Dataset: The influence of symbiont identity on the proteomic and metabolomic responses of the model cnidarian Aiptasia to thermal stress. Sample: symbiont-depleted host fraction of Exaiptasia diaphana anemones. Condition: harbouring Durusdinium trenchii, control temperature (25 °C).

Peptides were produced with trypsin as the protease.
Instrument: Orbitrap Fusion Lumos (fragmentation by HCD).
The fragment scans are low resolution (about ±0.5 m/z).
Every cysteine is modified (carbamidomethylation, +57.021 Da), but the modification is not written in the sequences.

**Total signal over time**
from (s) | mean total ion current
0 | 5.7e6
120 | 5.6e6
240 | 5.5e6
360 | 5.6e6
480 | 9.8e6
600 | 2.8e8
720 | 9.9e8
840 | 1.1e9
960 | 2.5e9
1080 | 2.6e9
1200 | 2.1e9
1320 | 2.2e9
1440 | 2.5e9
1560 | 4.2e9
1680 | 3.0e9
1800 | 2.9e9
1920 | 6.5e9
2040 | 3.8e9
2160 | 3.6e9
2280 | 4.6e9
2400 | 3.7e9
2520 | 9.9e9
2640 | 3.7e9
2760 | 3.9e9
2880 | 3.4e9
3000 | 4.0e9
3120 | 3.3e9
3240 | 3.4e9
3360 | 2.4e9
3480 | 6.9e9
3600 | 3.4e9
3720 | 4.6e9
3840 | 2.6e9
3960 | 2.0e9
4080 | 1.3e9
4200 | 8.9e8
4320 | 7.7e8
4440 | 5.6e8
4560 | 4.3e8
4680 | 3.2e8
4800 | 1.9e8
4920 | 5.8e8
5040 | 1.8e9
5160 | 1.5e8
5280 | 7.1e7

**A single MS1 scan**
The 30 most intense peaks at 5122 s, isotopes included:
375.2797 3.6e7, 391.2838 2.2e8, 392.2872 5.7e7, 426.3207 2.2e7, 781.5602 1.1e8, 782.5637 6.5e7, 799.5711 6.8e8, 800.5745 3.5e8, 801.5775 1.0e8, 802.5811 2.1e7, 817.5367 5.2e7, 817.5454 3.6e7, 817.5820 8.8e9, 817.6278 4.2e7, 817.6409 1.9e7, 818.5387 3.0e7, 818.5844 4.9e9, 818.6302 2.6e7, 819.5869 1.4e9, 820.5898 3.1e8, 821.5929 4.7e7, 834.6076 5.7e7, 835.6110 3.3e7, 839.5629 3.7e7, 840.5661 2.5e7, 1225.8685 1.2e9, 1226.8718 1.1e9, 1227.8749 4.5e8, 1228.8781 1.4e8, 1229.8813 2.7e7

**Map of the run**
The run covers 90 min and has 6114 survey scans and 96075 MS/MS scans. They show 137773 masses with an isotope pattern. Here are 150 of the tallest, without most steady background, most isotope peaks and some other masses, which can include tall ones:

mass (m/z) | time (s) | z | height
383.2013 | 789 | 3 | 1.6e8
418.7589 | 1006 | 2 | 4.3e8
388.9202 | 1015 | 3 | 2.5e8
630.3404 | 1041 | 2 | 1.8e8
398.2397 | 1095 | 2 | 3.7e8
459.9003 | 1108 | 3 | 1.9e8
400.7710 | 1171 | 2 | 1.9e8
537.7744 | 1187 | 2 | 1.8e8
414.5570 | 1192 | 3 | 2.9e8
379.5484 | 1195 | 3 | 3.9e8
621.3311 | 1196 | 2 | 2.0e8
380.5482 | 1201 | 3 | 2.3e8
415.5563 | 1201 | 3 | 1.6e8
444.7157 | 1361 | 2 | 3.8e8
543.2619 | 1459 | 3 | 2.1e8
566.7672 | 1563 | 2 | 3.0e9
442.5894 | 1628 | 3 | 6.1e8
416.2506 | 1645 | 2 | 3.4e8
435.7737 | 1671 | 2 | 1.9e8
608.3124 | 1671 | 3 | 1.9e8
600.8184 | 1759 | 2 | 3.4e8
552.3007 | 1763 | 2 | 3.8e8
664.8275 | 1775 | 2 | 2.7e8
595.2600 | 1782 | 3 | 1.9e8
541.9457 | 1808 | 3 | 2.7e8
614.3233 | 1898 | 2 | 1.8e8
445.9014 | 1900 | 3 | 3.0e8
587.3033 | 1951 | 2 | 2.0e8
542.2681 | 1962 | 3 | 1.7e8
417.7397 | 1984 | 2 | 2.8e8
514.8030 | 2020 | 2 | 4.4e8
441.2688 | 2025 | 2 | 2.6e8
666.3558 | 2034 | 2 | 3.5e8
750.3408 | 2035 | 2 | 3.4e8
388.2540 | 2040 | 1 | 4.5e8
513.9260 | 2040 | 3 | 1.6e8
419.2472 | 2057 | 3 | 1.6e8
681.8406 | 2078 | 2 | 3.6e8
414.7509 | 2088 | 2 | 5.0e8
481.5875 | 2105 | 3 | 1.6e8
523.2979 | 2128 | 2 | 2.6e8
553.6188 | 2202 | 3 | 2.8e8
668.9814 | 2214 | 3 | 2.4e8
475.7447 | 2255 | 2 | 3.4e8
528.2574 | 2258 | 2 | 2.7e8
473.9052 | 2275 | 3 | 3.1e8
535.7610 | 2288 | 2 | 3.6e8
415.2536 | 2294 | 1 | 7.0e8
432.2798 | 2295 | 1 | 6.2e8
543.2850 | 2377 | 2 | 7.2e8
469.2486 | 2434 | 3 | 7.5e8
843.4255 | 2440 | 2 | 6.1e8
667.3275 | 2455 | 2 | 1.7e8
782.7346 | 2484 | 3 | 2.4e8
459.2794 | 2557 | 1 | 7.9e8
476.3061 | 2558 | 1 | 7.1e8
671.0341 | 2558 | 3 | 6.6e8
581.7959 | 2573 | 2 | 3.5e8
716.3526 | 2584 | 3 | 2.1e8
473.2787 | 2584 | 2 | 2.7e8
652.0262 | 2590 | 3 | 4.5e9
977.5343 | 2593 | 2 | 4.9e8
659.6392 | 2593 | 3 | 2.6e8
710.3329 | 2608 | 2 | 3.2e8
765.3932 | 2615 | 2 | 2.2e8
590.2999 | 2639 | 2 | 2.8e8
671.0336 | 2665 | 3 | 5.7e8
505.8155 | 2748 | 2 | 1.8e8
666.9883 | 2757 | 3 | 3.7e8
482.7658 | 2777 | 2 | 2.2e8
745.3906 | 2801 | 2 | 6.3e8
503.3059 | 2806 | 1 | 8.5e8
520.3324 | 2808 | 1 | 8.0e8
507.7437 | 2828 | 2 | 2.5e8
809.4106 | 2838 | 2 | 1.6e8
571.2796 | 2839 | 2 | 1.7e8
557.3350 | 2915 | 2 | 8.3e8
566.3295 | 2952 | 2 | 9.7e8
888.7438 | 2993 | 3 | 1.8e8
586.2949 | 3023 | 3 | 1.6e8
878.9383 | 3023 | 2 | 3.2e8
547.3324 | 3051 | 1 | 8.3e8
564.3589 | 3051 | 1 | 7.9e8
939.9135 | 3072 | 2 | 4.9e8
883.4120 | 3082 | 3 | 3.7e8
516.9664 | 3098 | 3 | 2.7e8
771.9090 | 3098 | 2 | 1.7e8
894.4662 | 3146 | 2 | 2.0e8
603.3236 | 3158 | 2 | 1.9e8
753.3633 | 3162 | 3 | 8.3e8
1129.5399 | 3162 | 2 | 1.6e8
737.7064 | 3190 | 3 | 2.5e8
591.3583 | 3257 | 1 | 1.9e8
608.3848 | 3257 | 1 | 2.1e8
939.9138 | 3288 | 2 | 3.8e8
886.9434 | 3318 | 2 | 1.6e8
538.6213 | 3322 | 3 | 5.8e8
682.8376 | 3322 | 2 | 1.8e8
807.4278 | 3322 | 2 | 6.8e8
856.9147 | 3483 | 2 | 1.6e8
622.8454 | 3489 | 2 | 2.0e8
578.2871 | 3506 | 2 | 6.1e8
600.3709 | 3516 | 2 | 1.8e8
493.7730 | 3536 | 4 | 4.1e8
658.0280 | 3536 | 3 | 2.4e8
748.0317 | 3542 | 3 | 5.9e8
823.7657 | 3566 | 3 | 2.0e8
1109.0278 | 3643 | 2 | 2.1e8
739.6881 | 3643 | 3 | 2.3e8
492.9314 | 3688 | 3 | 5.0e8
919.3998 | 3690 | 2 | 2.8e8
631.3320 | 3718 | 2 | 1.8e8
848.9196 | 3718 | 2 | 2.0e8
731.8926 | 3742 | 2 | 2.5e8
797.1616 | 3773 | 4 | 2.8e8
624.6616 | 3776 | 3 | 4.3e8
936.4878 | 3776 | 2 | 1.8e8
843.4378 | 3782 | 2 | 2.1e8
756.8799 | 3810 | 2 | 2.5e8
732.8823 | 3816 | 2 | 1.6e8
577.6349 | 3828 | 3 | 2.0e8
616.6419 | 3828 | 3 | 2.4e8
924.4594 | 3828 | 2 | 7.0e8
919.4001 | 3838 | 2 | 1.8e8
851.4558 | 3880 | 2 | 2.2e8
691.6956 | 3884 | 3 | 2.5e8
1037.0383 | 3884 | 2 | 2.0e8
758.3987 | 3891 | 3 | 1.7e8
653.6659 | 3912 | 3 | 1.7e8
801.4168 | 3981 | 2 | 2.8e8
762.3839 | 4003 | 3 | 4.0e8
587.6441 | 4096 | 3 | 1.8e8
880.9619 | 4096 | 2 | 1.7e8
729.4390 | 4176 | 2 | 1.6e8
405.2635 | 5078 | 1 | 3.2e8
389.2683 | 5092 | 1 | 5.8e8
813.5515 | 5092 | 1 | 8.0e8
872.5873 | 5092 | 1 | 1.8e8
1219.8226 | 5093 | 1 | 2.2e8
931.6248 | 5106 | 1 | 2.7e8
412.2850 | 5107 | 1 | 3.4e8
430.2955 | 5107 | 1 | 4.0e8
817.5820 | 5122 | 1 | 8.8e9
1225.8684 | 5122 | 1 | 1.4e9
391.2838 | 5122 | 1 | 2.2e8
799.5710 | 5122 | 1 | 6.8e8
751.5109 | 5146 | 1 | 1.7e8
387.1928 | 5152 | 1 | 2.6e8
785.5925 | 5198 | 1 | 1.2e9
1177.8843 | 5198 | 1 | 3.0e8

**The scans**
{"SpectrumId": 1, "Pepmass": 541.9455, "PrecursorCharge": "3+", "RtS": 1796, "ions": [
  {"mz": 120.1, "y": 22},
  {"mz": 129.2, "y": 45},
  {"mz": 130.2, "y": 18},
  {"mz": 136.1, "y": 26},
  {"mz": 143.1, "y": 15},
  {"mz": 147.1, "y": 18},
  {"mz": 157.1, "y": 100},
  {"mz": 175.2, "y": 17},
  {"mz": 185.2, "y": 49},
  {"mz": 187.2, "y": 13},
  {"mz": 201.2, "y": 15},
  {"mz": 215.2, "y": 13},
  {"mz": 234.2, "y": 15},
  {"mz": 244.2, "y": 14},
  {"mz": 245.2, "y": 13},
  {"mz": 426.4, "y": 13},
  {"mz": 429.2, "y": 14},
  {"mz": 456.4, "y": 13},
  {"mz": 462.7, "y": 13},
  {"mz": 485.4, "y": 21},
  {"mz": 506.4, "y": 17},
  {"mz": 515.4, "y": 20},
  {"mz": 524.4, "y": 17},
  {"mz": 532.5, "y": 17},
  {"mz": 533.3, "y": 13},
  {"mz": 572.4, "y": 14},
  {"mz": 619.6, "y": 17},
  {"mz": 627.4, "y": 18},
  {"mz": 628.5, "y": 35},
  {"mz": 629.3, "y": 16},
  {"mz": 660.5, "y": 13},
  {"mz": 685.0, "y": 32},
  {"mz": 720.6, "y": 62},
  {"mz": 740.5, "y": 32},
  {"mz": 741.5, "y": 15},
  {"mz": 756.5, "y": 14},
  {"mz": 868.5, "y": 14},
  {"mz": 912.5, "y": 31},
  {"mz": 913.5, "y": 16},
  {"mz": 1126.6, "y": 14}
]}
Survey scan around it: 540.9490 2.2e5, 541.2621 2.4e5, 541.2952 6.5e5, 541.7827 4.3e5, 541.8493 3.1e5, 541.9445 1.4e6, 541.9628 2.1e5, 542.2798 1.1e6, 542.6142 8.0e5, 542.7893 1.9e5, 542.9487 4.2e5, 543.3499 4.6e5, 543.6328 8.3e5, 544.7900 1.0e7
Suggested sequence: AIALEDVGDKNTYSK (high, 99%)
Source protein: Transferrin-like domain-containing protein (A0A913YRB0)
Annotation: {"129.2": "y1-H2O", "136.1": "imm(Y)", "147.1": "y1", "157.1": "a2", "185.2": "b2", "234.2": "y2", "506.4": "y9++", "619.6": "y11-H2O++", "628.5": "y11++", "685.0": "y12++", "720.6": "y13++", "740.5": "y6", "741.5": "y6 iso1", "912.5": "y8", "913.5": "y8 iso1", "1126.6": "y10 or b11"}

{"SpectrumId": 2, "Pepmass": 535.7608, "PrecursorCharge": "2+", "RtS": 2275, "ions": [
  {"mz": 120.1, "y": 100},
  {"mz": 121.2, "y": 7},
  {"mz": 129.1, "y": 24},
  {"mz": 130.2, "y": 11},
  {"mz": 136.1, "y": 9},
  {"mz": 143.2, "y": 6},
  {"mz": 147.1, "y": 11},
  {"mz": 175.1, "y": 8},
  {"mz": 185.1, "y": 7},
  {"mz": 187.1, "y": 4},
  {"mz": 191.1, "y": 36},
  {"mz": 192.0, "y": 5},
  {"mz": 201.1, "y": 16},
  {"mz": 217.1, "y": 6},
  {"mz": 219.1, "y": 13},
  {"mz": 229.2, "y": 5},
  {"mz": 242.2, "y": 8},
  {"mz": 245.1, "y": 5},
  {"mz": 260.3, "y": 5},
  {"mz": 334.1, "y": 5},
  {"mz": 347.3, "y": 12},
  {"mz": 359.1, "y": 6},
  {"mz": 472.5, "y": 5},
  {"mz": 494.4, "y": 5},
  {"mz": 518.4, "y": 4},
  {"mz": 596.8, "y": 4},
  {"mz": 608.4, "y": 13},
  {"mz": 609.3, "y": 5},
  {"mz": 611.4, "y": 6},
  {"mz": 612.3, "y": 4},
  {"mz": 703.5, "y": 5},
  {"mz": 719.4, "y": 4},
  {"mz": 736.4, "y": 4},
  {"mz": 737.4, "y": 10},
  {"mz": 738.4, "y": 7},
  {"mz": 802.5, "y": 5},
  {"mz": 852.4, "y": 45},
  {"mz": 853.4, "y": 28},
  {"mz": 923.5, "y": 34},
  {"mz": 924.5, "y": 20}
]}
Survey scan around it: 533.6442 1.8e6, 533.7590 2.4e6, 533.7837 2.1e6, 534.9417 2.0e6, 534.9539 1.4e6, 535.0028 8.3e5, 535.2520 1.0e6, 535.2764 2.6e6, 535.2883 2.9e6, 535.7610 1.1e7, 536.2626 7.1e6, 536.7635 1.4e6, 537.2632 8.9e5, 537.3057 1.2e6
Suggested sequence: FADENFSLK (high, 99%)
Source protein: Peptidyl-prolyl cis-trans isomerase (A4UIY6)
Annotation: {"129.1": "y1-H2O", "147.1": "y1", "191.1": "a2", "201.1": "b2-H2O", "219.1": "b2", "242.2": "y2-H2O", "260.3": "y2", "334.1": "b3", "347.3": "y3", "494.4": "y4", "608.4": "y5", "609.3": "y5 iso1", "719.4": "y6-H2O", "737.4": "y6", "852.4": "y7", "853.4": "y7 iso1", "923.5": "y8"}

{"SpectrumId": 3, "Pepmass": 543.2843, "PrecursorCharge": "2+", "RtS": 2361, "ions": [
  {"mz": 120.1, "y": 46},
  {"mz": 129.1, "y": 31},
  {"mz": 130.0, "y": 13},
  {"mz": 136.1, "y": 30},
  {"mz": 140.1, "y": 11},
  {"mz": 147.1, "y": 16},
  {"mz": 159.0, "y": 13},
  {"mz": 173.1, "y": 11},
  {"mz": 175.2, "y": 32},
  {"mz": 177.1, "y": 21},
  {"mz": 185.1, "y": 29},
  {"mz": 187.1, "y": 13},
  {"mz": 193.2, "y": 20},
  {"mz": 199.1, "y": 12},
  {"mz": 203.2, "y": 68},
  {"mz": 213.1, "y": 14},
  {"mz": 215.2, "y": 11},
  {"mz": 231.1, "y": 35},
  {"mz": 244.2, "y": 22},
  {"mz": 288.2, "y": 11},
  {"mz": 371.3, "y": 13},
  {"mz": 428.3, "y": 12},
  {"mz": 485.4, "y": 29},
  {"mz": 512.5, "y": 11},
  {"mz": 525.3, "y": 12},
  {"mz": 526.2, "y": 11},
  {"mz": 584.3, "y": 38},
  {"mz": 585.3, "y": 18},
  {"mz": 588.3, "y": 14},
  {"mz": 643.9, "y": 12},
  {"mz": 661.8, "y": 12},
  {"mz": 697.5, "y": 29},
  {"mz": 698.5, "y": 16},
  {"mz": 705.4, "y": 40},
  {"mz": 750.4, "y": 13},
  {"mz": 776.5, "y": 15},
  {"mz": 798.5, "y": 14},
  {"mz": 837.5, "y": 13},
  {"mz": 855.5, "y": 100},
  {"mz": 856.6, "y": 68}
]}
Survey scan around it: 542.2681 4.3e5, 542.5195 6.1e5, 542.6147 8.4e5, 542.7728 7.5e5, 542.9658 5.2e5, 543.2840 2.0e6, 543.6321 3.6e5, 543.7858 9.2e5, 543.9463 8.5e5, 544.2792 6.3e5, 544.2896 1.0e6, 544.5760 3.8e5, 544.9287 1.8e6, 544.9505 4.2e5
Suggested sequence: TEGTLVYFR (high, 99%)
Source protein: ZP domain-containing protein (A0A913X4J0)
Annotation: {"120.1": "imm(F)", "136.1": "imm(Y)", "175.2": "y1", "203.2": "a2", "213.1": "b2-H2O", "231.1": "b2", "288.2": "b3", "428.3": "y7++", "485.4": "y3", "584.3": "y4", "585.3": "y4 iso1", "697.5": "y5", "698.5": "y5 iso1", "798.5": "y6", "837.5": "y7-H2O", "855.5": "y7", "856.6": "y7 iso1"}

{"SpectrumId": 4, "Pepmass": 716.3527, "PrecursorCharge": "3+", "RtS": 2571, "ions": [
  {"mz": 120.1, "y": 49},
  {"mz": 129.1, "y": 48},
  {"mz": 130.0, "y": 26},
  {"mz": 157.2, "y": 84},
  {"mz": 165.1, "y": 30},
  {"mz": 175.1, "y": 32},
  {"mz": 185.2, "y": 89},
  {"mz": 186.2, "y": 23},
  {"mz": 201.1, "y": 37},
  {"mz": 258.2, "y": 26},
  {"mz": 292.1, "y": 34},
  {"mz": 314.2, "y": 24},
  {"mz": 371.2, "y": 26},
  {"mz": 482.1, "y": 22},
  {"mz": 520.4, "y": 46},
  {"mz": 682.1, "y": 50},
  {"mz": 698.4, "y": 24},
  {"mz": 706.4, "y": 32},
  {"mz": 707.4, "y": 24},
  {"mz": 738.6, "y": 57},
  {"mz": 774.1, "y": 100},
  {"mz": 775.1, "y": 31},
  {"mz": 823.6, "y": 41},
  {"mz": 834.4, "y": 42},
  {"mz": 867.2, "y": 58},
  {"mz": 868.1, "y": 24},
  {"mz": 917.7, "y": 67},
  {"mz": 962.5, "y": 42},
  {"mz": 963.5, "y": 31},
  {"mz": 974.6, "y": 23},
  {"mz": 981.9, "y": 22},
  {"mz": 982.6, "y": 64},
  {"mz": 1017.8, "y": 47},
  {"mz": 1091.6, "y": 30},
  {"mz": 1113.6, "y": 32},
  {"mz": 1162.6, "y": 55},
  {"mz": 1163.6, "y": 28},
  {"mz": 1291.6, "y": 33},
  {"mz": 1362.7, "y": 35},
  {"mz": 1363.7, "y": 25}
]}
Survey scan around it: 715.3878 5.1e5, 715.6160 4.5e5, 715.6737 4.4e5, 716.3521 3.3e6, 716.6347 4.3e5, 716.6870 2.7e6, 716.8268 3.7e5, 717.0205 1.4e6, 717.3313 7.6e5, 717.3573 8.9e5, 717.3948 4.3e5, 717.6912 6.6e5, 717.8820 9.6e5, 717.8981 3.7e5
Suggested sequence: LAETSVALAEAEKQADESER (high, 99%)
Source protein: Tropomyosin (A0A913Y901)
Annotation: {"157.2": "a2 or y1-H2O", "175.1": "y1", "185.2": "b2", "314.2": "b3", "482.1": "y8++", "520.4": "y4", "682.1": "y12++", "706.4": "y6", "738.6": "y13++", "774.1": "y14++", "823.6": "y15++", "834.4": "y7", "867.2": "y16++", "917.7": "y17++", "962.5": "y8", "963.5": "y8 iso1", "981.9": "y18++", "1017.8": "y19++", "1091.6": "y9", "1162.6": "y10", "1163.6": "y10 iso1", "1291.6": "y11", "1362.7": "y12", "1363.7": "y12 iso1"}

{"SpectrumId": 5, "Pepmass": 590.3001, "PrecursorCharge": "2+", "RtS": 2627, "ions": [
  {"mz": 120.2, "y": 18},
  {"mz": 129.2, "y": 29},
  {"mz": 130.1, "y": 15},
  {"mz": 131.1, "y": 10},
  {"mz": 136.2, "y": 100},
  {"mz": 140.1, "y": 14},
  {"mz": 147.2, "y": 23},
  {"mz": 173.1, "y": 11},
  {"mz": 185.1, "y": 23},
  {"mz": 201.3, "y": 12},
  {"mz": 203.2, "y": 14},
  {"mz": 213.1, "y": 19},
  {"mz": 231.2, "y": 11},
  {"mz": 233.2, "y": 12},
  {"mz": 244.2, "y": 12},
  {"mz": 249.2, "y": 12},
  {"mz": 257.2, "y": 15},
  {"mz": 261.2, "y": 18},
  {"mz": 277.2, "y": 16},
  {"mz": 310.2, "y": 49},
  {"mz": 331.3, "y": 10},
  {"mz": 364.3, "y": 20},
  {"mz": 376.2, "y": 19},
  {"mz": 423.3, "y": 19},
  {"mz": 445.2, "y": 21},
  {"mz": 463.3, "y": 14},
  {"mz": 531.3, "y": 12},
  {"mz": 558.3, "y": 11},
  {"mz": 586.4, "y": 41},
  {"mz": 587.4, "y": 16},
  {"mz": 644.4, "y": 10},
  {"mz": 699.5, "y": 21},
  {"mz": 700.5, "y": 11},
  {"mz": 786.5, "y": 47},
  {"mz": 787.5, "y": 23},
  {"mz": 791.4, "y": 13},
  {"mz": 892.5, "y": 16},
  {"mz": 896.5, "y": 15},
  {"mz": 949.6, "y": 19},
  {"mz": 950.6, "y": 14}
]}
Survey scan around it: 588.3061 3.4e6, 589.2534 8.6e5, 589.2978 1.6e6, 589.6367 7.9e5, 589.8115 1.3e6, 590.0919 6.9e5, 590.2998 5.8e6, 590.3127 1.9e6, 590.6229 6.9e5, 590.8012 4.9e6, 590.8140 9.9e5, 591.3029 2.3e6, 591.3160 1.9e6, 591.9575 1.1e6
Suggested sequence: ETYSIYIYK (high, 99%)
Source protein: Histone H4 (A0A913YCL0)
Annotation: {"129.2": "y1-H2O", "136.2": "imm(Y)", "147.2": "y1", "203.2": "a2", "213.1": "b2-H2O", "231.2": "b2", "310.2": "y2", "376.2": "b3-H2O", "423.3": "y3", "463.3": "b4-H2O", "586.4": "y4", "587.4": "y4 iso1", "699.5": "y5", "700.5": "y5 iso1", "786.5": "y6", "787.5": "y6 iso1", "949.6": "y7", "950.6": "y7 iso1"}

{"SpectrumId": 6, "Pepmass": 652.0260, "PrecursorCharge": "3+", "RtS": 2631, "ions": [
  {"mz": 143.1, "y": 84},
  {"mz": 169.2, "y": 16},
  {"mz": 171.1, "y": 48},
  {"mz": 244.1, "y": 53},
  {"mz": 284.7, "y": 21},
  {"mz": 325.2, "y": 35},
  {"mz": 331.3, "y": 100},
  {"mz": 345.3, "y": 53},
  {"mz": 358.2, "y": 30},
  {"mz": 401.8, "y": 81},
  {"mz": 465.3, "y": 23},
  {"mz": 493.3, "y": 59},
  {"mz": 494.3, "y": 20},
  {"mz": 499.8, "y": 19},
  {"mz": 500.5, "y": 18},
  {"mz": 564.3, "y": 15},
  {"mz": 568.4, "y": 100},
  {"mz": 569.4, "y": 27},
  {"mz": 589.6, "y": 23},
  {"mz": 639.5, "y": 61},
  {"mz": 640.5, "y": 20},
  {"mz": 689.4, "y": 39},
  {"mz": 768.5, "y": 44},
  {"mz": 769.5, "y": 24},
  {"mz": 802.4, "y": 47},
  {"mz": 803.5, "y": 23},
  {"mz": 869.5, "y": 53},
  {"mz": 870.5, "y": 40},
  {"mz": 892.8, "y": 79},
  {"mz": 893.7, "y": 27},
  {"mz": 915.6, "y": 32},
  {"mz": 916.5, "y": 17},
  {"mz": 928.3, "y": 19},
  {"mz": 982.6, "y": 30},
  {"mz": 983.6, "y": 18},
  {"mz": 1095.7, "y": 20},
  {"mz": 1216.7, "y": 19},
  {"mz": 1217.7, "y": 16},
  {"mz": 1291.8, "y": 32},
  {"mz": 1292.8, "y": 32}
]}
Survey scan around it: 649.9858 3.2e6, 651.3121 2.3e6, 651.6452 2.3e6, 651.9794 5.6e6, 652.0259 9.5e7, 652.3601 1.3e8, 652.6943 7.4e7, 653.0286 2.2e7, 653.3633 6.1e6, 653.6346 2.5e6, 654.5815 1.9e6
Suggested sequence: VAPEEHPVLLTEAPLNPK (high, 99%)
Source protein: Actin (A0A913Y8A7)
Annotation: {"143.1": "a2", "171.1": "b2", "244.1": "y2", "284.7": "y5++", "358.2": "y3", "568.4": "y5", "569.4": "y5 iso1", "639.5": "y6", "640.5": "y6 iso1", "768.5": "y7", "769.5": "y7 iso1", "869.5": "y8", "892.8": "y16++", "928.3": "y17++", "982.6": "y9", "983.6": "y9 iso1", "1095.7": "y10", "1291.8": "y12", "1292.8": "y12 iso1"}

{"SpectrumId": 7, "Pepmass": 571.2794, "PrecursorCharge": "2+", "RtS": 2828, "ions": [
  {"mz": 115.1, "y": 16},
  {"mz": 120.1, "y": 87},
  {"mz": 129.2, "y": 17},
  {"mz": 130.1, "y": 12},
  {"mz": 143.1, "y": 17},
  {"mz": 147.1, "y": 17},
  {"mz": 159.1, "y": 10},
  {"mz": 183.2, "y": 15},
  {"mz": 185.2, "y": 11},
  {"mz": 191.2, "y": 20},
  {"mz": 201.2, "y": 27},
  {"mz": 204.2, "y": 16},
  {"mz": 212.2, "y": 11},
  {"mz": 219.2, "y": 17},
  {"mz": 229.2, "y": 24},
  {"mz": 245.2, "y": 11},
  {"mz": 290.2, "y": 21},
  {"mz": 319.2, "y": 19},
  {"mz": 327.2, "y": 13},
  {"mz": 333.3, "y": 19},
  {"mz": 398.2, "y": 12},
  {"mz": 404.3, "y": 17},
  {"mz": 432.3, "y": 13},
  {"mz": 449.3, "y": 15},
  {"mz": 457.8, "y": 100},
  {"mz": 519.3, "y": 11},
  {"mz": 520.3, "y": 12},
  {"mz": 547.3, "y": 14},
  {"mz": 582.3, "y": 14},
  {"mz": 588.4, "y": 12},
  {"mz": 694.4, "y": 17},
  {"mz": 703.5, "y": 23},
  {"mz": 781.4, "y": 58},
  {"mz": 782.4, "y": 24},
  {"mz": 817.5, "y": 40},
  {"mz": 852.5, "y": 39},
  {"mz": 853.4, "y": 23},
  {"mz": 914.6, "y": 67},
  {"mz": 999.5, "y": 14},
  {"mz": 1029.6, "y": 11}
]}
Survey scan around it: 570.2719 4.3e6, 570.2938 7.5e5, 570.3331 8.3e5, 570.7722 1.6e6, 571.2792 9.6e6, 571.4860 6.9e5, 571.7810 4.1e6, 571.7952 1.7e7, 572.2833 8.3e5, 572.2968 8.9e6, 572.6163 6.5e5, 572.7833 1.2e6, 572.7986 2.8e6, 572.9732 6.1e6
Suggested sequence: AAFASFDIDGK (high, 99%)
Source protein: EF-hand domain-containing protein (A0A913WPM8)
Annotation: {"115.1": "a2", "120.1": "imm(F)", "129.2": "y1-H2O", "143.1": "b2", "147.1": "y1", "204.2": "y2", "290.2": "b3", "319.2": "y3", "333.3": "a4", "432.3": "y4", "547.3": "y5", "694.4": "y6", "781.4": "y7", "782.4": "y7 iso1", "852.5": "y8", "853.4": "y8 iso1", "999.5": "y9"}

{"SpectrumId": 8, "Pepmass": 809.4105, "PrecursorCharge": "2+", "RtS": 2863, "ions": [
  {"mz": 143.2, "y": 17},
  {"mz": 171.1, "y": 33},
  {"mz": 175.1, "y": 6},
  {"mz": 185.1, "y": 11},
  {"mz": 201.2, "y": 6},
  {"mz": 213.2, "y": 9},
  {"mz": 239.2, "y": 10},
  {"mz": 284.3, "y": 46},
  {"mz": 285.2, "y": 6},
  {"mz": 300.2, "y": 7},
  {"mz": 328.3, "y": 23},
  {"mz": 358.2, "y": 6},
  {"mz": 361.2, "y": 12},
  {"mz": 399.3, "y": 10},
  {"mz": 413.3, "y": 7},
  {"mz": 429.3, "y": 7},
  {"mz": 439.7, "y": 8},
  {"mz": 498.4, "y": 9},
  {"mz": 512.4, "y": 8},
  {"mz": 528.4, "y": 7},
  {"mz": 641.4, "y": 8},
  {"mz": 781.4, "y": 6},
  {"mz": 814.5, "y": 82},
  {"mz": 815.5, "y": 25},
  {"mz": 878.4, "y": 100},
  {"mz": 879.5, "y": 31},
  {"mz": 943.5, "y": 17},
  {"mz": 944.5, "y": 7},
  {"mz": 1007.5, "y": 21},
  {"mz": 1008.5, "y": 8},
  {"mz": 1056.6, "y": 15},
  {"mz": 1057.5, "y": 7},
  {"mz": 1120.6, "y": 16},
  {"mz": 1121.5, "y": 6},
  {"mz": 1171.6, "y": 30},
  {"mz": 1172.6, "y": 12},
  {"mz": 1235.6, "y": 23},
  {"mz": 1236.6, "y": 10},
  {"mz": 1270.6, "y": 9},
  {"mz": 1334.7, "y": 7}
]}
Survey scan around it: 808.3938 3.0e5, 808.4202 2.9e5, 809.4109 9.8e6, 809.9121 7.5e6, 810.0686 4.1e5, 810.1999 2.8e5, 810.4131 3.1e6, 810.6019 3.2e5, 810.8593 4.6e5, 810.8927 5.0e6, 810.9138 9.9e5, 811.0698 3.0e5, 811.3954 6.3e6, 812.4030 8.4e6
Suggested sequence: AVLVDLEPGTM[Oxidation]DSVR (high, 99%)
Source protein: Tubulin beta chain (A0A913Y3F4)
Annotation: {"143.2": "a2", "171.1": "b2", "175.1": "y1", "284.3": "b3", "361.2": "y3", "439.7": "y8++", "498.4": "b5", "781.4": "y7", "878.4": "y8", "879.5": "y8 iso1", "1007.5": "y9", "1008.5": "y9 iso1", "1120.6": "y10", "1121.5": "y10 iso1", "1235.6": "y11", "1236.6": "y11 iso1", "1334.7": "y12"}

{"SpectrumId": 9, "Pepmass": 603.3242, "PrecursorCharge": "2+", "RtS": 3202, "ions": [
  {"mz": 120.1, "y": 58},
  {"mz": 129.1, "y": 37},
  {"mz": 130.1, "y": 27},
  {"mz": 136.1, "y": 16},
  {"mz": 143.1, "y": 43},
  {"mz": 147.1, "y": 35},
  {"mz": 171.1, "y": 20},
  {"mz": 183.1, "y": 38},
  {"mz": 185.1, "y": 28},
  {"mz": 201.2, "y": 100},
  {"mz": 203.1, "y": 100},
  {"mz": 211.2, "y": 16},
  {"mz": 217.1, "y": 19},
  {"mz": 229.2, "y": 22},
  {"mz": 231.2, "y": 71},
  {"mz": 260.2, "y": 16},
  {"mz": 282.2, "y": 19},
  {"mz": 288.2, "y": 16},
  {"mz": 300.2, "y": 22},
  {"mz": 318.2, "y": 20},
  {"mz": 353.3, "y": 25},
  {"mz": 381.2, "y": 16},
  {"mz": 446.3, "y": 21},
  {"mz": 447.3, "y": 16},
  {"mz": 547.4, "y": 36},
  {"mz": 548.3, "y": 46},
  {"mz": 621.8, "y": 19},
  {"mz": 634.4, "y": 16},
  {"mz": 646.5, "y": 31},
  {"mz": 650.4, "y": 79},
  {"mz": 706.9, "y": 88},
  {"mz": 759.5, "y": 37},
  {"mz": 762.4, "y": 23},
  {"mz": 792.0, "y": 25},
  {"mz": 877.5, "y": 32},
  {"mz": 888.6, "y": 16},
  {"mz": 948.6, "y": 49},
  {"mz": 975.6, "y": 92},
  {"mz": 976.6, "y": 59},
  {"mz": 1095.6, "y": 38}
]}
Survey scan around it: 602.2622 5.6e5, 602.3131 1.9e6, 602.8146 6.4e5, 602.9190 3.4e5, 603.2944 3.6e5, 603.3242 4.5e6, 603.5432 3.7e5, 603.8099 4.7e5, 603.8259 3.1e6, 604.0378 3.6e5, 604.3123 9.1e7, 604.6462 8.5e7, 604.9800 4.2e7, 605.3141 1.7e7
Suggested sequence: TESEIVTWLK (high, 99%)
Source protein: Protein disulfide-isomerase (A0A913X8F3)
Annotation: {"129.1": "y1-H2O", "147.1": "y1", "203.1": "a2", "231.2": "b2", "260.2": "y2", "300.2": "b3-H2O", "318.2": "b3", "446.3": "y3", "447.3": "b4", "547.4": "y4", "646.5": "y5", "759.5": "y6", "888.6": "y7", "975.6": "y8", "976.6": "y8 iso1"}

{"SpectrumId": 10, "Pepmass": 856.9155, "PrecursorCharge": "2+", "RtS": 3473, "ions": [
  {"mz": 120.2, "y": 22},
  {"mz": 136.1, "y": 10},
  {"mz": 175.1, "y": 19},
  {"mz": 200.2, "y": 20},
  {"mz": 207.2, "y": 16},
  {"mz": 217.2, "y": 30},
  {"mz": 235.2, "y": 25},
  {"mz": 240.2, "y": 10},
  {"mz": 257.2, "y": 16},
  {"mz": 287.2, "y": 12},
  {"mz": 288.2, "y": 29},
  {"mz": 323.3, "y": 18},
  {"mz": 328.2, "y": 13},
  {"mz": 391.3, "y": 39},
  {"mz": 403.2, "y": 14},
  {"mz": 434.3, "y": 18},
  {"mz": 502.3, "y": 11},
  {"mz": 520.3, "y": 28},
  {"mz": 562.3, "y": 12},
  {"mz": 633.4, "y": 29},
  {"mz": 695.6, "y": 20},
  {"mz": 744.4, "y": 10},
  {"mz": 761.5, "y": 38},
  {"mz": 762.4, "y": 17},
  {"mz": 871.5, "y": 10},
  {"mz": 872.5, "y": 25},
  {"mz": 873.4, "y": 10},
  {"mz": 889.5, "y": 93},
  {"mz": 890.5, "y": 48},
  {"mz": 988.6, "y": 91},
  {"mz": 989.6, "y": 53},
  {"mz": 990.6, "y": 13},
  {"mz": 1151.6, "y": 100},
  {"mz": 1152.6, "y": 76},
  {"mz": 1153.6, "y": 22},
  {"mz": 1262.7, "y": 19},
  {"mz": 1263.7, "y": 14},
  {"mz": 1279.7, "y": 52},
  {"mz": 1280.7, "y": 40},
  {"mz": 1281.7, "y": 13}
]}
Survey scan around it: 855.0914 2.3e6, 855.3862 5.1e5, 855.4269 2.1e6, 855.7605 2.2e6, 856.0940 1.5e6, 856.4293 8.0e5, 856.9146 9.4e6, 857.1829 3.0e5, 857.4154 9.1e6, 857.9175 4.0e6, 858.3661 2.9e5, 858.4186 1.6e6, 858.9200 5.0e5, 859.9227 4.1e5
Suggested sequence: FSAQQYVQQLESER (high, 99%)
Source protein: Gelsolin-like domain-containing protein (A0A913XQD5)
Annotation: {"136.1": "imm(Y)", "175.1": "y1", "207.2": "a2", "217.2": "b2-H2O", "235.2": "b2", "287.2": "y2-NH3", "288.2": "b3-H2O", "391.3": "y3", "434.3": "b4", "502.3": "y4-H2O", "520.3": "y4", "562.3": "b5", "633.4": "y5", "695.6": "y11-H2O++", "744.4": "y6-NH3", "761.5": "y6", "762.4": "y6 iso1", "871.5": "y7-H2O", "872.5": "y7-NH3", "873.4": "y7-NH3 iso1", "889.5": "y7", "890.5": "y7 iso1", "988.6": "y8", "989.6": "y8 iso1", "1151.6": "y9", "1152.6": "y9 iso1", "1262.7": "y10-NH3", "1263.7": "y10-NH3 iso1", "1279.7": "y10", "1280.7": "y10 iso1"}

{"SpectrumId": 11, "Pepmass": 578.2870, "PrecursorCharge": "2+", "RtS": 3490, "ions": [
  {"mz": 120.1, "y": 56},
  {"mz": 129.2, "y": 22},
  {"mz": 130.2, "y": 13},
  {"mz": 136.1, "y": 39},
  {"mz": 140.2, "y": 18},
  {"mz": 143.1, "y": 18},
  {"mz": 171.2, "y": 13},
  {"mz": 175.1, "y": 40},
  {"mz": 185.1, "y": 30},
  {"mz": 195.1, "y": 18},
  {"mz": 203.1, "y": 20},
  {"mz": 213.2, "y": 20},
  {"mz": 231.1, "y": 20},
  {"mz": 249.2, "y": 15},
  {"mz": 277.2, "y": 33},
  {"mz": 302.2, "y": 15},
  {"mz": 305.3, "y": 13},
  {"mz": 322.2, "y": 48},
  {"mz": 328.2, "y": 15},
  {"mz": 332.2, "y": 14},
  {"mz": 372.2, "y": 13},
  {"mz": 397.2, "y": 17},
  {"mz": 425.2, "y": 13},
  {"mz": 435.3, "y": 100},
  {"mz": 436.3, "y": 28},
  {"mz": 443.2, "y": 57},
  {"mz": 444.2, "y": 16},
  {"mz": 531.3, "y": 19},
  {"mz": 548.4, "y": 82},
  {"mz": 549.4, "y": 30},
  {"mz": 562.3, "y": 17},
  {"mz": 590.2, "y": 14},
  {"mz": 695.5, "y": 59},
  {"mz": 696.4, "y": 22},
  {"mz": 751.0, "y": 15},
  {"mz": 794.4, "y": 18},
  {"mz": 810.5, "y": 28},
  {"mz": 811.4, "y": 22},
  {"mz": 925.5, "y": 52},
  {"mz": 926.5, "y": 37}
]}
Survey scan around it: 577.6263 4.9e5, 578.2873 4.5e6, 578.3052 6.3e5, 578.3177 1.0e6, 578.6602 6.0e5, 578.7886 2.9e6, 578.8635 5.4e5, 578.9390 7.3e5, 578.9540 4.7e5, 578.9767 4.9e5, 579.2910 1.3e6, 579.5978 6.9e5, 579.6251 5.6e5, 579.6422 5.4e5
Suggested sequence: ETDDFIIFR (high, 99%)
Source protein: ZP domain-containing protein (A0A913XQT1)
Annotation: {"120.1": "imm(F)", "175.1": "y1", "203.1": "a2", "213.2": "b2-H2O", "231.1": "b2", "305.3": "y2-NH3", "322.2": "y2", "328.2": "b3-H2O", "435.3": "y3", "436.3": "y3 iso1", "443.2": "b4-H2O", "444.2": "b4-H2O iso1", "548.4": "y4", "549.4": "y4 iso1", "590.2": "b5-H2O", "695.5": "y5", "696.4": "y5 iso1", "810.5": "y6", "925.5": "y7", "926.5": "y7 iso1"}

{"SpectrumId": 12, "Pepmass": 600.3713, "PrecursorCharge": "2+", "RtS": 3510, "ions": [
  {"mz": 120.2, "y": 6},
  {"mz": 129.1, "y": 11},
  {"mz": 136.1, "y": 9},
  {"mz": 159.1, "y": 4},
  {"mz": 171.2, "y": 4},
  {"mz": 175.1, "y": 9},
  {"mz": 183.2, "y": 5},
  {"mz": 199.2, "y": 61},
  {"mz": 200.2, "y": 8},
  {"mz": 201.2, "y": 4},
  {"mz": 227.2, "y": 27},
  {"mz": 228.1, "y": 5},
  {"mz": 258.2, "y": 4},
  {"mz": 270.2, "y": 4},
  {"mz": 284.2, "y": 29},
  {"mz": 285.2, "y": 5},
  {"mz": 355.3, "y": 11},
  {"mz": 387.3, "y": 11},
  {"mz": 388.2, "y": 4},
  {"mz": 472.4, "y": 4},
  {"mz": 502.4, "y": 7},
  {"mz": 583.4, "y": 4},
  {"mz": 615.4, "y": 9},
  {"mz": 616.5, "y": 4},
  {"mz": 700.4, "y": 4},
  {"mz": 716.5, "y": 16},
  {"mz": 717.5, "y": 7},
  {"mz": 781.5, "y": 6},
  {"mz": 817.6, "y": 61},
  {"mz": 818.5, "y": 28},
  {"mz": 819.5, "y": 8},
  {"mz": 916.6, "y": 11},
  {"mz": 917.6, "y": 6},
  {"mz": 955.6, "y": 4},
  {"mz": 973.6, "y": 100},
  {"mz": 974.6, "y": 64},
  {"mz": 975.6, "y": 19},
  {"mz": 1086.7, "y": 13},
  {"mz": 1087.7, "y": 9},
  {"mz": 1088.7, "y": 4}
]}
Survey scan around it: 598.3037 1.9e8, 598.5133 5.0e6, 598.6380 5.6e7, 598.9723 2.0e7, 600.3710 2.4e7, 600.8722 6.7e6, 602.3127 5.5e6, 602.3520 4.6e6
Suggested sequence: ILGVTTLDIVR (high, 99%)
Source protein: Malate dehydrogenase (A0A913X2K8)
Annotation: {"175.1": "y1", "199.2": "a2", "227.2": "b2", "284.2": "b3", "355.3": "a4", "387.3": "y3", "388.2": "y3 iso1", "502.4": "y4", "615.4": "y5", "616.5": "y5 iso1", "716.5": "y6", "717.5": "y6 iso1", "817.6": "y7", "818.5": "y7 iso1", "916.6": "y8", "917.6": "y8 iso1", "955.6": "y9-H2O", "973.6": "y9", "974.6": "y9 iso1", "1086.7": "y10", "1087.7": "y10 iso1"}

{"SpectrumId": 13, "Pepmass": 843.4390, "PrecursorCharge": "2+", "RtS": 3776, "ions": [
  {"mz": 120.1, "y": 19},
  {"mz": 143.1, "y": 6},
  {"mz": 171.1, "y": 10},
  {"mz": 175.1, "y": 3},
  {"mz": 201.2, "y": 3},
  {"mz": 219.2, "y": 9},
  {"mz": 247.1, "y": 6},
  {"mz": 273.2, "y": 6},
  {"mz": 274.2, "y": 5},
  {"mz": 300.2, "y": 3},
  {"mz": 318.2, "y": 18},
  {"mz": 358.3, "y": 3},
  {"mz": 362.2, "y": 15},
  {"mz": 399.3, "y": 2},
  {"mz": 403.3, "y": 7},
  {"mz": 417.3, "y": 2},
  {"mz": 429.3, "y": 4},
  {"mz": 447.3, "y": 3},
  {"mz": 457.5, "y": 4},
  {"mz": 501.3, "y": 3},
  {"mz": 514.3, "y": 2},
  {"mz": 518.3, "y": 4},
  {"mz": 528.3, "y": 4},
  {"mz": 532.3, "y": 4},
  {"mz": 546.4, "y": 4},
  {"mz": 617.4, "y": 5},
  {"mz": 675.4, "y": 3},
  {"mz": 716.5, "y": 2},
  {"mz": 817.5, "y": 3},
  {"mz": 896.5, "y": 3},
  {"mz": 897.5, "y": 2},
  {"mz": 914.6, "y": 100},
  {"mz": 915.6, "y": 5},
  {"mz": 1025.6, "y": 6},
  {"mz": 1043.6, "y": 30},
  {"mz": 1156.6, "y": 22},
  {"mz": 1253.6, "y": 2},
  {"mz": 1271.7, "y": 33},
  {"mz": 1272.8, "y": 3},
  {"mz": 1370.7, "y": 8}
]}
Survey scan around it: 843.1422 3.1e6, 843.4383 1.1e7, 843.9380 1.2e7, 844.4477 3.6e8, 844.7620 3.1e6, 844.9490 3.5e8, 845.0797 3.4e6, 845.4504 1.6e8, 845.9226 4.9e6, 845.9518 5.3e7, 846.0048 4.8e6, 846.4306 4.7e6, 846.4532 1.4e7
Suggested sequence: [Acetyl]-SELEQLRQEAEALK (low, 60%) / EEEIVIEKDSKPNR (very low, 10%) / something else (very low, 30%)
Source protein: Uncharacterized protein (A0A913XUB9), if the peptide is right
Annotation for the leading candidate: {"501.3": "b4", "514.3": "y5-NH3"}

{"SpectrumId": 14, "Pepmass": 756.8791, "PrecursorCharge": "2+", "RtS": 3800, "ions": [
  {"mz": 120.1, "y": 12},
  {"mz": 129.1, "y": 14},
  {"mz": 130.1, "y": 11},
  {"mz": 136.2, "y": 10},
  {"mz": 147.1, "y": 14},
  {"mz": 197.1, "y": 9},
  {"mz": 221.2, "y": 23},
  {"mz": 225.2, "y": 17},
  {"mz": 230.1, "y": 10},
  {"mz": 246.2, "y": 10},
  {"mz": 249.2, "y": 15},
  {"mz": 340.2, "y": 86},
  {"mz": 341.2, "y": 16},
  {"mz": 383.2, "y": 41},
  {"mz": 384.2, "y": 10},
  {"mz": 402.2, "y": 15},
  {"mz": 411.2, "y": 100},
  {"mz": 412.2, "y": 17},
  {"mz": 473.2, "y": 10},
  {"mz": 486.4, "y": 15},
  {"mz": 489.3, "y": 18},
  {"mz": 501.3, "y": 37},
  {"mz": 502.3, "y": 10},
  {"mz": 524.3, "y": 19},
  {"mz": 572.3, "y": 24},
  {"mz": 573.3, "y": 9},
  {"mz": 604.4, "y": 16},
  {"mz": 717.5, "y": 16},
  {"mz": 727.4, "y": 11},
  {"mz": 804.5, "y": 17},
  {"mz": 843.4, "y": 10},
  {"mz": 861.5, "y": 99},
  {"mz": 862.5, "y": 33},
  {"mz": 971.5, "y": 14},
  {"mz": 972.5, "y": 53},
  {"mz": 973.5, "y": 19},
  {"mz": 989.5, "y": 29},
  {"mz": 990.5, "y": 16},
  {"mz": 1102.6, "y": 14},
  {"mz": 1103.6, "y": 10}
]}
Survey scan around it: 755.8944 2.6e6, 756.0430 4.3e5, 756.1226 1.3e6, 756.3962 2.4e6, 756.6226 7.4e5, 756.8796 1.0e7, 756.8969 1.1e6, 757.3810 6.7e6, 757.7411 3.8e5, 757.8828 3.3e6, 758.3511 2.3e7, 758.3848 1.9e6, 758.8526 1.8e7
Suggested sequence: [Gln->pyro-Glu]-QLDALQGSLDNEVK (high, 99%)
Source protein: Myosin heavy chain (A0A913XA98)
Annotation: {"129.1": "y1-H2O", "147.1": "y1", "197.1": "a2", "225.2": "b2", "246.2": "y2", "340.2": "b3", "383.2": "a4", "411.2": "b4", "412.2": "b4 iso1", "486.4": "y9-H2O++", "489.3": "y4", "524.3": "b5", "604.4": "y5", "717.5": "y6", "804.5": "y7", "861.5": "y8", "862.5": "y8 iso1", "971.5": "y9-H2O", "972.5": "y9-NH3", "973.5": "y9-NH3 iso1", "989.5": "y9", "990.5": "y9 iso1", "1102.6": "y10", "1103.6": "y10 iso1"}

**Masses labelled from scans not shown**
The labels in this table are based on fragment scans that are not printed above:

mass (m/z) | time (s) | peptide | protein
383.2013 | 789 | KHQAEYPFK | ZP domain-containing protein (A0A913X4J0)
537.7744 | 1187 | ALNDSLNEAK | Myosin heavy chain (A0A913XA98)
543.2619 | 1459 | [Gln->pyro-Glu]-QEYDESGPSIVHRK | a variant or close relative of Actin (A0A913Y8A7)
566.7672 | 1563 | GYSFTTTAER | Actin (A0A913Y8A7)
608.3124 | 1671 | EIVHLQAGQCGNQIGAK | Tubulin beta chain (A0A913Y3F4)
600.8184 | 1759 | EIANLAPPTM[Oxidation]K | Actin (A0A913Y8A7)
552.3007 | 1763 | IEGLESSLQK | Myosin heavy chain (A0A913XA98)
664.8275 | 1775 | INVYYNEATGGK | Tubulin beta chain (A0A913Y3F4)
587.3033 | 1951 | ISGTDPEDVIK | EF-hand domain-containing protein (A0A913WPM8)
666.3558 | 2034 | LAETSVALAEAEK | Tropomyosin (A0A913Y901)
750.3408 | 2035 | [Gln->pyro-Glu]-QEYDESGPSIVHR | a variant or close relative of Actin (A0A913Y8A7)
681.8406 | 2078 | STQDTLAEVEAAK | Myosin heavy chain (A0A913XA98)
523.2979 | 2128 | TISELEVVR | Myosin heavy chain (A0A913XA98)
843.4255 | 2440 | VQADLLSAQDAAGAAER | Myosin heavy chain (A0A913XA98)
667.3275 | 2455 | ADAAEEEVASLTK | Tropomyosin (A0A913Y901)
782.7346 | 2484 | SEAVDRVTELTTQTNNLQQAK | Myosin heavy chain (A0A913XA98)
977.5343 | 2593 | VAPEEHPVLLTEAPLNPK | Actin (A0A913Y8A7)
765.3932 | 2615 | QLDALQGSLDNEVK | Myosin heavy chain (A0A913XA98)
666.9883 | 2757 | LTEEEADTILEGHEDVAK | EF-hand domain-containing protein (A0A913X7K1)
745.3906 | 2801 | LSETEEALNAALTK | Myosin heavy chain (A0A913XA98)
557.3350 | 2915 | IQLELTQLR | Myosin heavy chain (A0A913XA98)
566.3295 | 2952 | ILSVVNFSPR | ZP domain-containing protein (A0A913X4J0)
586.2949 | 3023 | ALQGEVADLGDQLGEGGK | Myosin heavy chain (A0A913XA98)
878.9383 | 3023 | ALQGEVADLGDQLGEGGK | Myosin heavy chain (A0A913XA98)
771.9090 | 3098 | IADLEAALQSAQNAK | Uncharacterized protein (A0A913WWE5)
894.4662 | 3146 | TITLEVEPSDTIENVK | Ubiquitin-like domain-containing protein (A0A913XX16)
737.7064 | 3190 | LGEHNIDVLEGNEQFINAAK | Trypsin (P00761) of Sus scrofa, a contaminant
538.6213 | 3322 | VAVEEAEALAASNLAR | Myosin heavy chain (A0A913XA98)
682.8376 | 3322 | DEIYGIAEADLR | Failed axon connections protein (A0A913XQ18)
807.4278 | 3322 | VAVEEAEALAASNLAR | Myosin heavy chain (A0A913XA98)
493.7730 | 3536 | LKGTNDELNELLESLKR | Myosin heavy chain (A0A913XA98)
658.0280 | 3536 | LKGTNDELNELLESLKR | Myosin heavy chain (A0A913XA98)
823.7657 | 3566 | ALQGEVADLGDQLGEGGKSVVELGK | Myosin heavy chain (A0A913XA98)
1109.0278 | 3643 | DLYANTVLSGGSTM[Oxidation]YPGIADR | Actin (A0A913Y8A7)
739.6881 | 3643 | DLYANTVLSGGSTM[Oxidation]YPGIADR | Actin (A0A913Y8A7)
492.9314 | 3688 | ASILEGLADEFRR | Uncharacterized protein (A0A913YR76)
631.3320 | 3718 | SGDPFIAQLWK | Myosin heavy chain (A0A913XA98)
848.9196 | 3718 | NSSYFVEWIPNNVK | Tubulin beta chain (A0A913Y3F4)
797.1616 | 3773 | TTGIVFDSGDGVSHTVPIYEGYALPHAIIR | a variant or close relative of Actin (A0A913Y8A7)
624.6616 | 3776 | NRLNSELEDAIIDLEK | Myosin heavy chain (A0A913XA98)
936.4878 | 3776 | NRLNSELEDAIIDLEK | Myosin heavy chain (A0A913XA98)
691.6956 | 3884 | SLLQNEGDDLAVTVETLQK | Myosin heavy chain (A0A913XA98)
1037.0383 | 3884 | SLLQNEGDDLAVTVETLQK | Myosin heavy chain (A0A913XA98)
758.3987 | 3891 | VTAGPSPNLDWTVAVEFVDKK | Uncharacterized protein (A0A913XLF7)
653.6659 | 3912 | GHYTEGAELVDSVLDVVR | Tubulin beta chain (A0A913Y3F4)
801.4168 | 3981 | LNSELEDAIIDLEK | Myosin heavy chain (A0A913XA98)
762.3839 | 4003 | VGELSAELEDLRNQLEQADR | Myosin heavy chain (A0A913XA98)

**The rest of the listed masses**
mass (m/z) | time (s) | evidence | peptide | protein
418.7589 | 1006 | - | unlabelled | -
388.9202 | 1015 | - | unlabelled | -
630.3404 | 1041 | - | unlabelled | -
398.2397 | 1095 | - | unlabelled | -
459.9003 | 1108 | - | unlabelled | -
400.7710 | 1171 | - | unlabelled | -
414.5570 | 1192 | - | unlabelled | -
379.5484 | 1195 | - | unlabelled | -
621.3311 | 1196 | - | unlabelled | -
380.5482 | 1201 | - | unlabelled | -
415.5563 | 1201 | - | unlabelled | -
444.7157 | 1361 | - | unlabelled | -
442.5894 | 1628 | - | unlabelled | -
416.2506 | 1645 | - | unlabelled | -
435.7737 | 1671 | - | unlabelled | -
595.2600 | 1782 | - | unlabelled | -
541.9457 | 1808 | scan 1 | AIALEDVGDKNTYSK | Transferrin-like domain-containing protein (A0A913YRB0)
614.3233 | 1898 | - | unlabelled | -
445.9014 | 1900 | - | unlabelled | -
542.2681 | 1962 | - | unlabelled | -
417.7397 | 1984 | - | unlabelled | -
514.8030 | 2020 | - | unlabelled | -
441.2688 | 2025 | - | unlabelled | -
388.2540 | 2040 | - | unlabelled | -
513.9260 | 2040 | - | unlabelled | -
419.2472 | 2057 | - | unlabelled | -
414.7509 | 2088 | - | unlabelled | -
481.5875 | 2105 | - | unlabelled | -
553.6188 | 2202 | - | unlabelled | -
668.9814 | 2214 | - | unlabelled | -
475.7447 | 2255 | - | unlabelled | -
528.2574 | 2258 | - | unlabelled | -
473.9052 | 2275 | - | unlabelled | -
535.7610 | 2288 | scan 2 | FADENFSLK | Peptidyl-prolyl cis-trans isomerase (A4UIY6)
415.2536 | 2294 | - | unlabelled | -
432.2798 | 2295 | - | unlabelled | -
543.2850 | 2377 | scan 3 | TEGTLVYFR | ZP domain-containing protein (A0A913X4J0)
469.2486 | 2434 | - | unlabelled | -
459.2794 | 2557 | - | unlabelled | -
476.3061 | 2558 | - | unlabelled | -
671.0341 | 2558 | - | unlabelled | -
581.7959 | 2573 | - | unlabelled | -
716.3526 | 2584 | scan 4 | LAETSVALAEAEKQADESER | Tropomyosin (A0A913Y901)
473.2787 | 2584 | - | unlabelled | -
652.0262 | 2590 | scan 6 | VAPEEHPVLLTEAPLNPK | Actin (A0A913Y8A7)
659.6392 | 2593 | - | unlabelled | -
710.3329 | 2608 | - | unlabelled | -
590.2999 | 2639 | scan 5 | ETYSIYIYK | Histone H4 (A0A913YCL0)
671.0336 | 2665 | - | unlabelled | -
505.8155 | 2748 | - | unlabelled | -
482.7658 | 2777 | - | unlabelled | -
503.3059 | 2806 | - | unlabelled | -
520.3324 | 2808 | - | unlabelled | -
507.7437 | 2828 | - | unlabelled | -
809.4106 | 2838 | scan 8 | AVLVDLEPGTM[Oxidation]DSVR | Tubulin beta chain (A0A913Y3F4)
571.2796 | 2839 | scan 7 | AAFASFDIDGK | EF-hand domain-containing protein (A0A913WPM8)
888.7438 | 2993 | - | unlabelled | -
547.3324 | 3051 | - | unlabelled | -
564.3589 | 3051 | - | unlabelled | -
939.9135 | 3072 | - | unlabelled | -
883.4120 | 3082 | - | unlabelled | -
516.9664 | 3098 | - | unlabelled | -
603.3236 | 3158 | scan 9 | TESEIVTWLK | Protein disulfide-isomerase (A0A913X8F3)
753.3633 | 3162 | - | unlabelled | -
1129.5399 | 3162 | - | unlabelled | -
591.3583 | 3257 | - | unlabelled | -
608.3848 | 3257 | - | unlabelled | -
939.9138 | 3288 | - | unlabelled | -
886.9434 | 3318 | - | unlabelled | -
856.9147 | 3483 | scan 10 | FSAQQYVQQLESER | Gelsolin-like domain-containing protein (A0A913XQD5)
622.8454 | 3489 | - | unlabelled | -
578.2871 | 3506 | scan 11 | ETDDFIIFR | ZP domain-containing protein (A0A913XQT1)
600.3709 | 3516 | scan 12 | ILGVTTLDIVR | Malate dehydrogenase (A0A913X2K8)
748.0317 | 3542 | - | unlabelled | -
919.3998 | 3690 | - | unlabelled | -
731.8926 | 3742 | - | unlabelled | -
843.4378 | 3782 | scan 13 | [Acetyl]-SELEQLRQEAEALK (uncertain) | Uncharacterized protein (A0A913XUB9), if the peptide is right
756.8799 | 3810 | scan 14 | [Gln->pyro-Glu]-QLDALQGSLDNEVK | Myosin heavy chain (A0A913XA98)
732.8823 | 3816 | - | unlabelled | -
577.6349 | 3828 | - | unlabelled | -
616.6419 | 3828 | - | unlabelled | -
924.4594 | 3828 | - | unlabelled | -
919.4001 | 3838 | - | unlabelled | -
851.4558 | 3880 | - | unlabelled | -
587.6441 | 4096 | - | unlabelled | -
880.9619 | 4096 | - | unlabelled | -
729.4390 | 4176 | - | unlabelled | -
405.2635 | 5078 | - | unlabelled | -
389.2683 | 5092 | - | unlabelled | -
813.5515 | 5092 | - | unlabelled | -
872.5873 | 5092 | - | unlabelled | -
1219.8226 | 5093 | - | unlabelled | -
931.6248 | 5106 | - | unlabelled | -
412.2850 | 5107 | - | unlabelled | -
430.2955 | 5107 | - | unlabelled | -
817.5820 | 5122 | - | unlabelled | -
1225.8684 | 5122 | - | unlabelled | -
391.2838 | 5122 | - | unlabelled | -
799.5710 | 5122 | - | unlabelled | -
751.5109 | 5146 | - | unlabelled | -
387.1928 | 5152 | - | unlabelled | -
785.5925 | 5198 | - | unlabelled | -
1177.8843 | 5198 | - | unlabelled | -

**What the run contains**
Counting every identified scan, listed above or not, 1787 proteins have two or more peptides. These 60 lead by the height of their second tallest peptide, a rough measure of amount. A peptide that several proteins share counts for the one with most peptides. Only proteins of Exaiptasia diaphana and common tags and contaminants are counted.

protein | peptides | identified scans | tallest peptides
Actin (A0A913Y8A7) | 63 | 241 | 4.5e9 3.5e9 3.2e9
ZP domain-containing protein (A0A913X4J0) | 20 | 43 | 9.7e8 7.2e8 1.6e8
Myosin heavy chain (A0A913XA98) | 187 | 524 | 8.3e8 6.8e8 6.3e8
Histone H4 (A0A913YCL0) | 17 | 58 | 1.8e9 2.8e8 1.4e8
Trypsin (P00761, Sus scrofa), a common contaminant | 6 | 17 | 2.8e8 2.5e8 1.2e8
Tropomyosin (A0A913Y901) | 36 | 90 | 3.5e8 2.1e8 1.7e8
Tubulin beta chain (A0A913Y3F4) | 36 | 112 | 2.7e8 2.0e8 1.9e8
EF-hand domain-containing protein (A0A913WPM8) | 8 | 24 | 2.0e8 1.7e8 6.5e7
Uncharacterized protein (A0A913WWE5) | 214 | 367 | 1.7e8 1.6e8 1.5e8
Failed axon connections protein (A0A913XQ18) | 27 | 49 | 1.8e8 1.6e8 1.1e8
Protein disulfide-isomerase (A0A913X8F3) | 39 | 84 | 1.9e8 1.5e8 1.5e8
EF-hand domain-containing protein (A0A913X7K1) | 16 | 46 | 3.7e8 1.5e8 1.2e8
ZP domain-containing protein (A0A913XQT1) | 9 | 29 | 6.1e8 1.5e8 1.1e8
Uncharacterized protein (A0A913YRW5) | 39 | 79 | 7.2e8 1.4e8 1.3e8
Gelsolin-like domain-containing protein (A0A913XQD5) | 23 | 35 | 1.6e8 1.4e8 8.9e7
Ferritin (A0A913XC47) | 10 | 27 | 1.4e8 1.4e8 4.6e7
14-3-3 domain-containing protein (A0A913Y920) | 23 | 36 | 3.9e8 1.3e8 1.1e8
Uncharacterized protein (A0A913Y0X3) | 16 | 37 | 1.4e8 1.1e8 9.4e7
FERM domain-containing protein (A0A913X903) | 38 | 66 | 9.6e7 9.5e7 3.2e7
Histone H2A (A0A913WU12) | 15 | 28 | 1.9e9 9.5e7 3.5e7
Carbonic anhydrase (A0A913WTA9) | 9 | 14 | 1.3e8 9.2e7 6.3e7
ATP synthase subunit beta (A0A913WY50) | 25 | 58 | 9.7e7 8.9e7 6.7e7
EF-hand domain-containing protein (A0A913YBM6) | 15 | 33 | 1.4e8 8.7e7 7.4e7
Ubiquitin-like domain-containing protein (A0A913XX16) | 11 | 17 | 2.0e8 8.7e7 4.7e7
Calponin-homology (CH) domain-containing protein (A0A913WYH0) | 172 | 297 | 1.1e8 8.5e7 7.7e7
Uncharacterized protein (A0A913XA20) | 121 | 200 | 9.3e7 8.3e7 6.2e7
Transferrin-like domain-containing protein (A0A913YRB0) | 25 | 52 | 2.7e8 7.8e7 7.6e7
Uncharacterized protein (A0A913YR76) | 28 | 49 | 5.0e8 7.7e7 7.2e7
Uncharacterized protein (A0A913X0D8) | 45 | 81 | 9.4e7 7.6e7 3.7e7
Uncharacterized protein (A0A913XLF7) | 6 | 15 | 1.7e8 7.4e7 1.1e7
Heat shock protein 60 (A0A913XXE1) | 31 | 55 | 8.3e7 7.3e7 7.0e7
Band 7 domain-containing protein (A0A913WYE1) | 29 | 50 | 8.8e7 6.9e7 5.2e7
ATP synthase subunit alpha (A0A913X1G2) | 21 | 39 | 9.6e7 6.8e7 5.8e7
Heat shock protein 70 (A0A913Y9W6) | 32 | 58 | 7.3e7 6.5e7 3.7e7
phosphoenolpyruvate carboxykinase (GTP) (A0A913X244) | 23 | 35 | 8.9e7 6.5e7 6.0e7
Uncharacterized protein (A0A913YB00) | 38 | 71 | 7.4e7 6.4e7 6.1e7
Uncharacterized protein (A0A913XUB9) | 14 | 31 | 2.1e8 6.4e7 4.2e7
Catalase (A0A913WTG8) | 24 | 55 | 7.9e7 6.3e7 5.7e7
14-3-3 domain-containing protein (A0A913XFA6) | 16 | 24 | 1.0e8 6.2e7 3.8e7
Band 7 domain-containing protein (A0A913XN71) | 28 | 54 | 6.8e7 6.1e7 5.0e7
EF-hand domain-containing protein (A0A913XN05) | 15 | 24 | 1.4e8 6.0e7 3.4e7
Calponin-homology (CH) domain-containing protein (A0A913YDV9) | 8 | 13 | 6.1e7 6.0e7 5.0e7
Spectrin alpha chain (A0A913XIN2) | 163 | 284 | 7.3e7 5.8e7 5.3e7
Gelsolin-like domain-containing protein (A0A913WVK9) | 9 | 22 | 7.7e7 5.7e7 5.3e7
EF-hand domain-containing protein (A0A913XCD3) | 6 | 12 | 8.8e7 5.7e7 1.8e7
Spectrin beta chain (A0A913X4F3) | 111 | 193 | 6.3e7 5.5e7 5.1e7
Uncharacterized protein (A0A913XQA7) | 127 | 182 | 8.4e7 5.3e7 4.7e7
Protein disulfide-isomerase (A0A913YKW8) | 21 | 33 | 1.1e8 5.3e7 4.4e7
Gelsolin-like domain-containing protein (A0A913WVE2) | 6 | 11 | 6.8e7 5.3e7 2.6e7
Arginine kinase (A0A913WVJ4) | 36 | 57 | 7.2e7 5.2e7 4.4e7
Malate dehydrogenase (A0A913X2K8) | 19 | 36 | 1.8e8 5.0e7 4.0e7
Superoxide dismutase [Cu-Zn] (A0A913WXK9) | 10 | 25 | 5.8e7 4.9e7 9.4e6
Transgelin (A0A913YG60) | 11 | 12 | 1.1e8 4.9e7 2.8e7
SCP domain-containing protein (A0A913XF26) | 9 | 18 | 7.9e7 4.7e7 7.2e6
14-3-3 domain-containing protein (A0A913XGI1) | 12 | 27 | 8.5e7 4.5e7 3.7e7
Uncharacterized protein (A0A913YK56) | 120 | 148 | 1.3e8 4.4e7 1.5e7
Uncharacterized protein (A0A913X305) | 9 | 10 | 5.1e7 4.4e7 2.7e7
Glyceraldehyde-3-phosphate dehydrogenase (A0A913WWP2) | 15 | 25 | 9.3e7 4.3e7 2.2e7
Rootletin-like coiled-coil domain-containing protein (A0A913X998) | 87 | 126 | 5.2e7 4.2e7 3.8e7
Lethal giant larvae (A0A913X5K3) | 12 | 21 | 5.0e7 4.2e7 1.7e7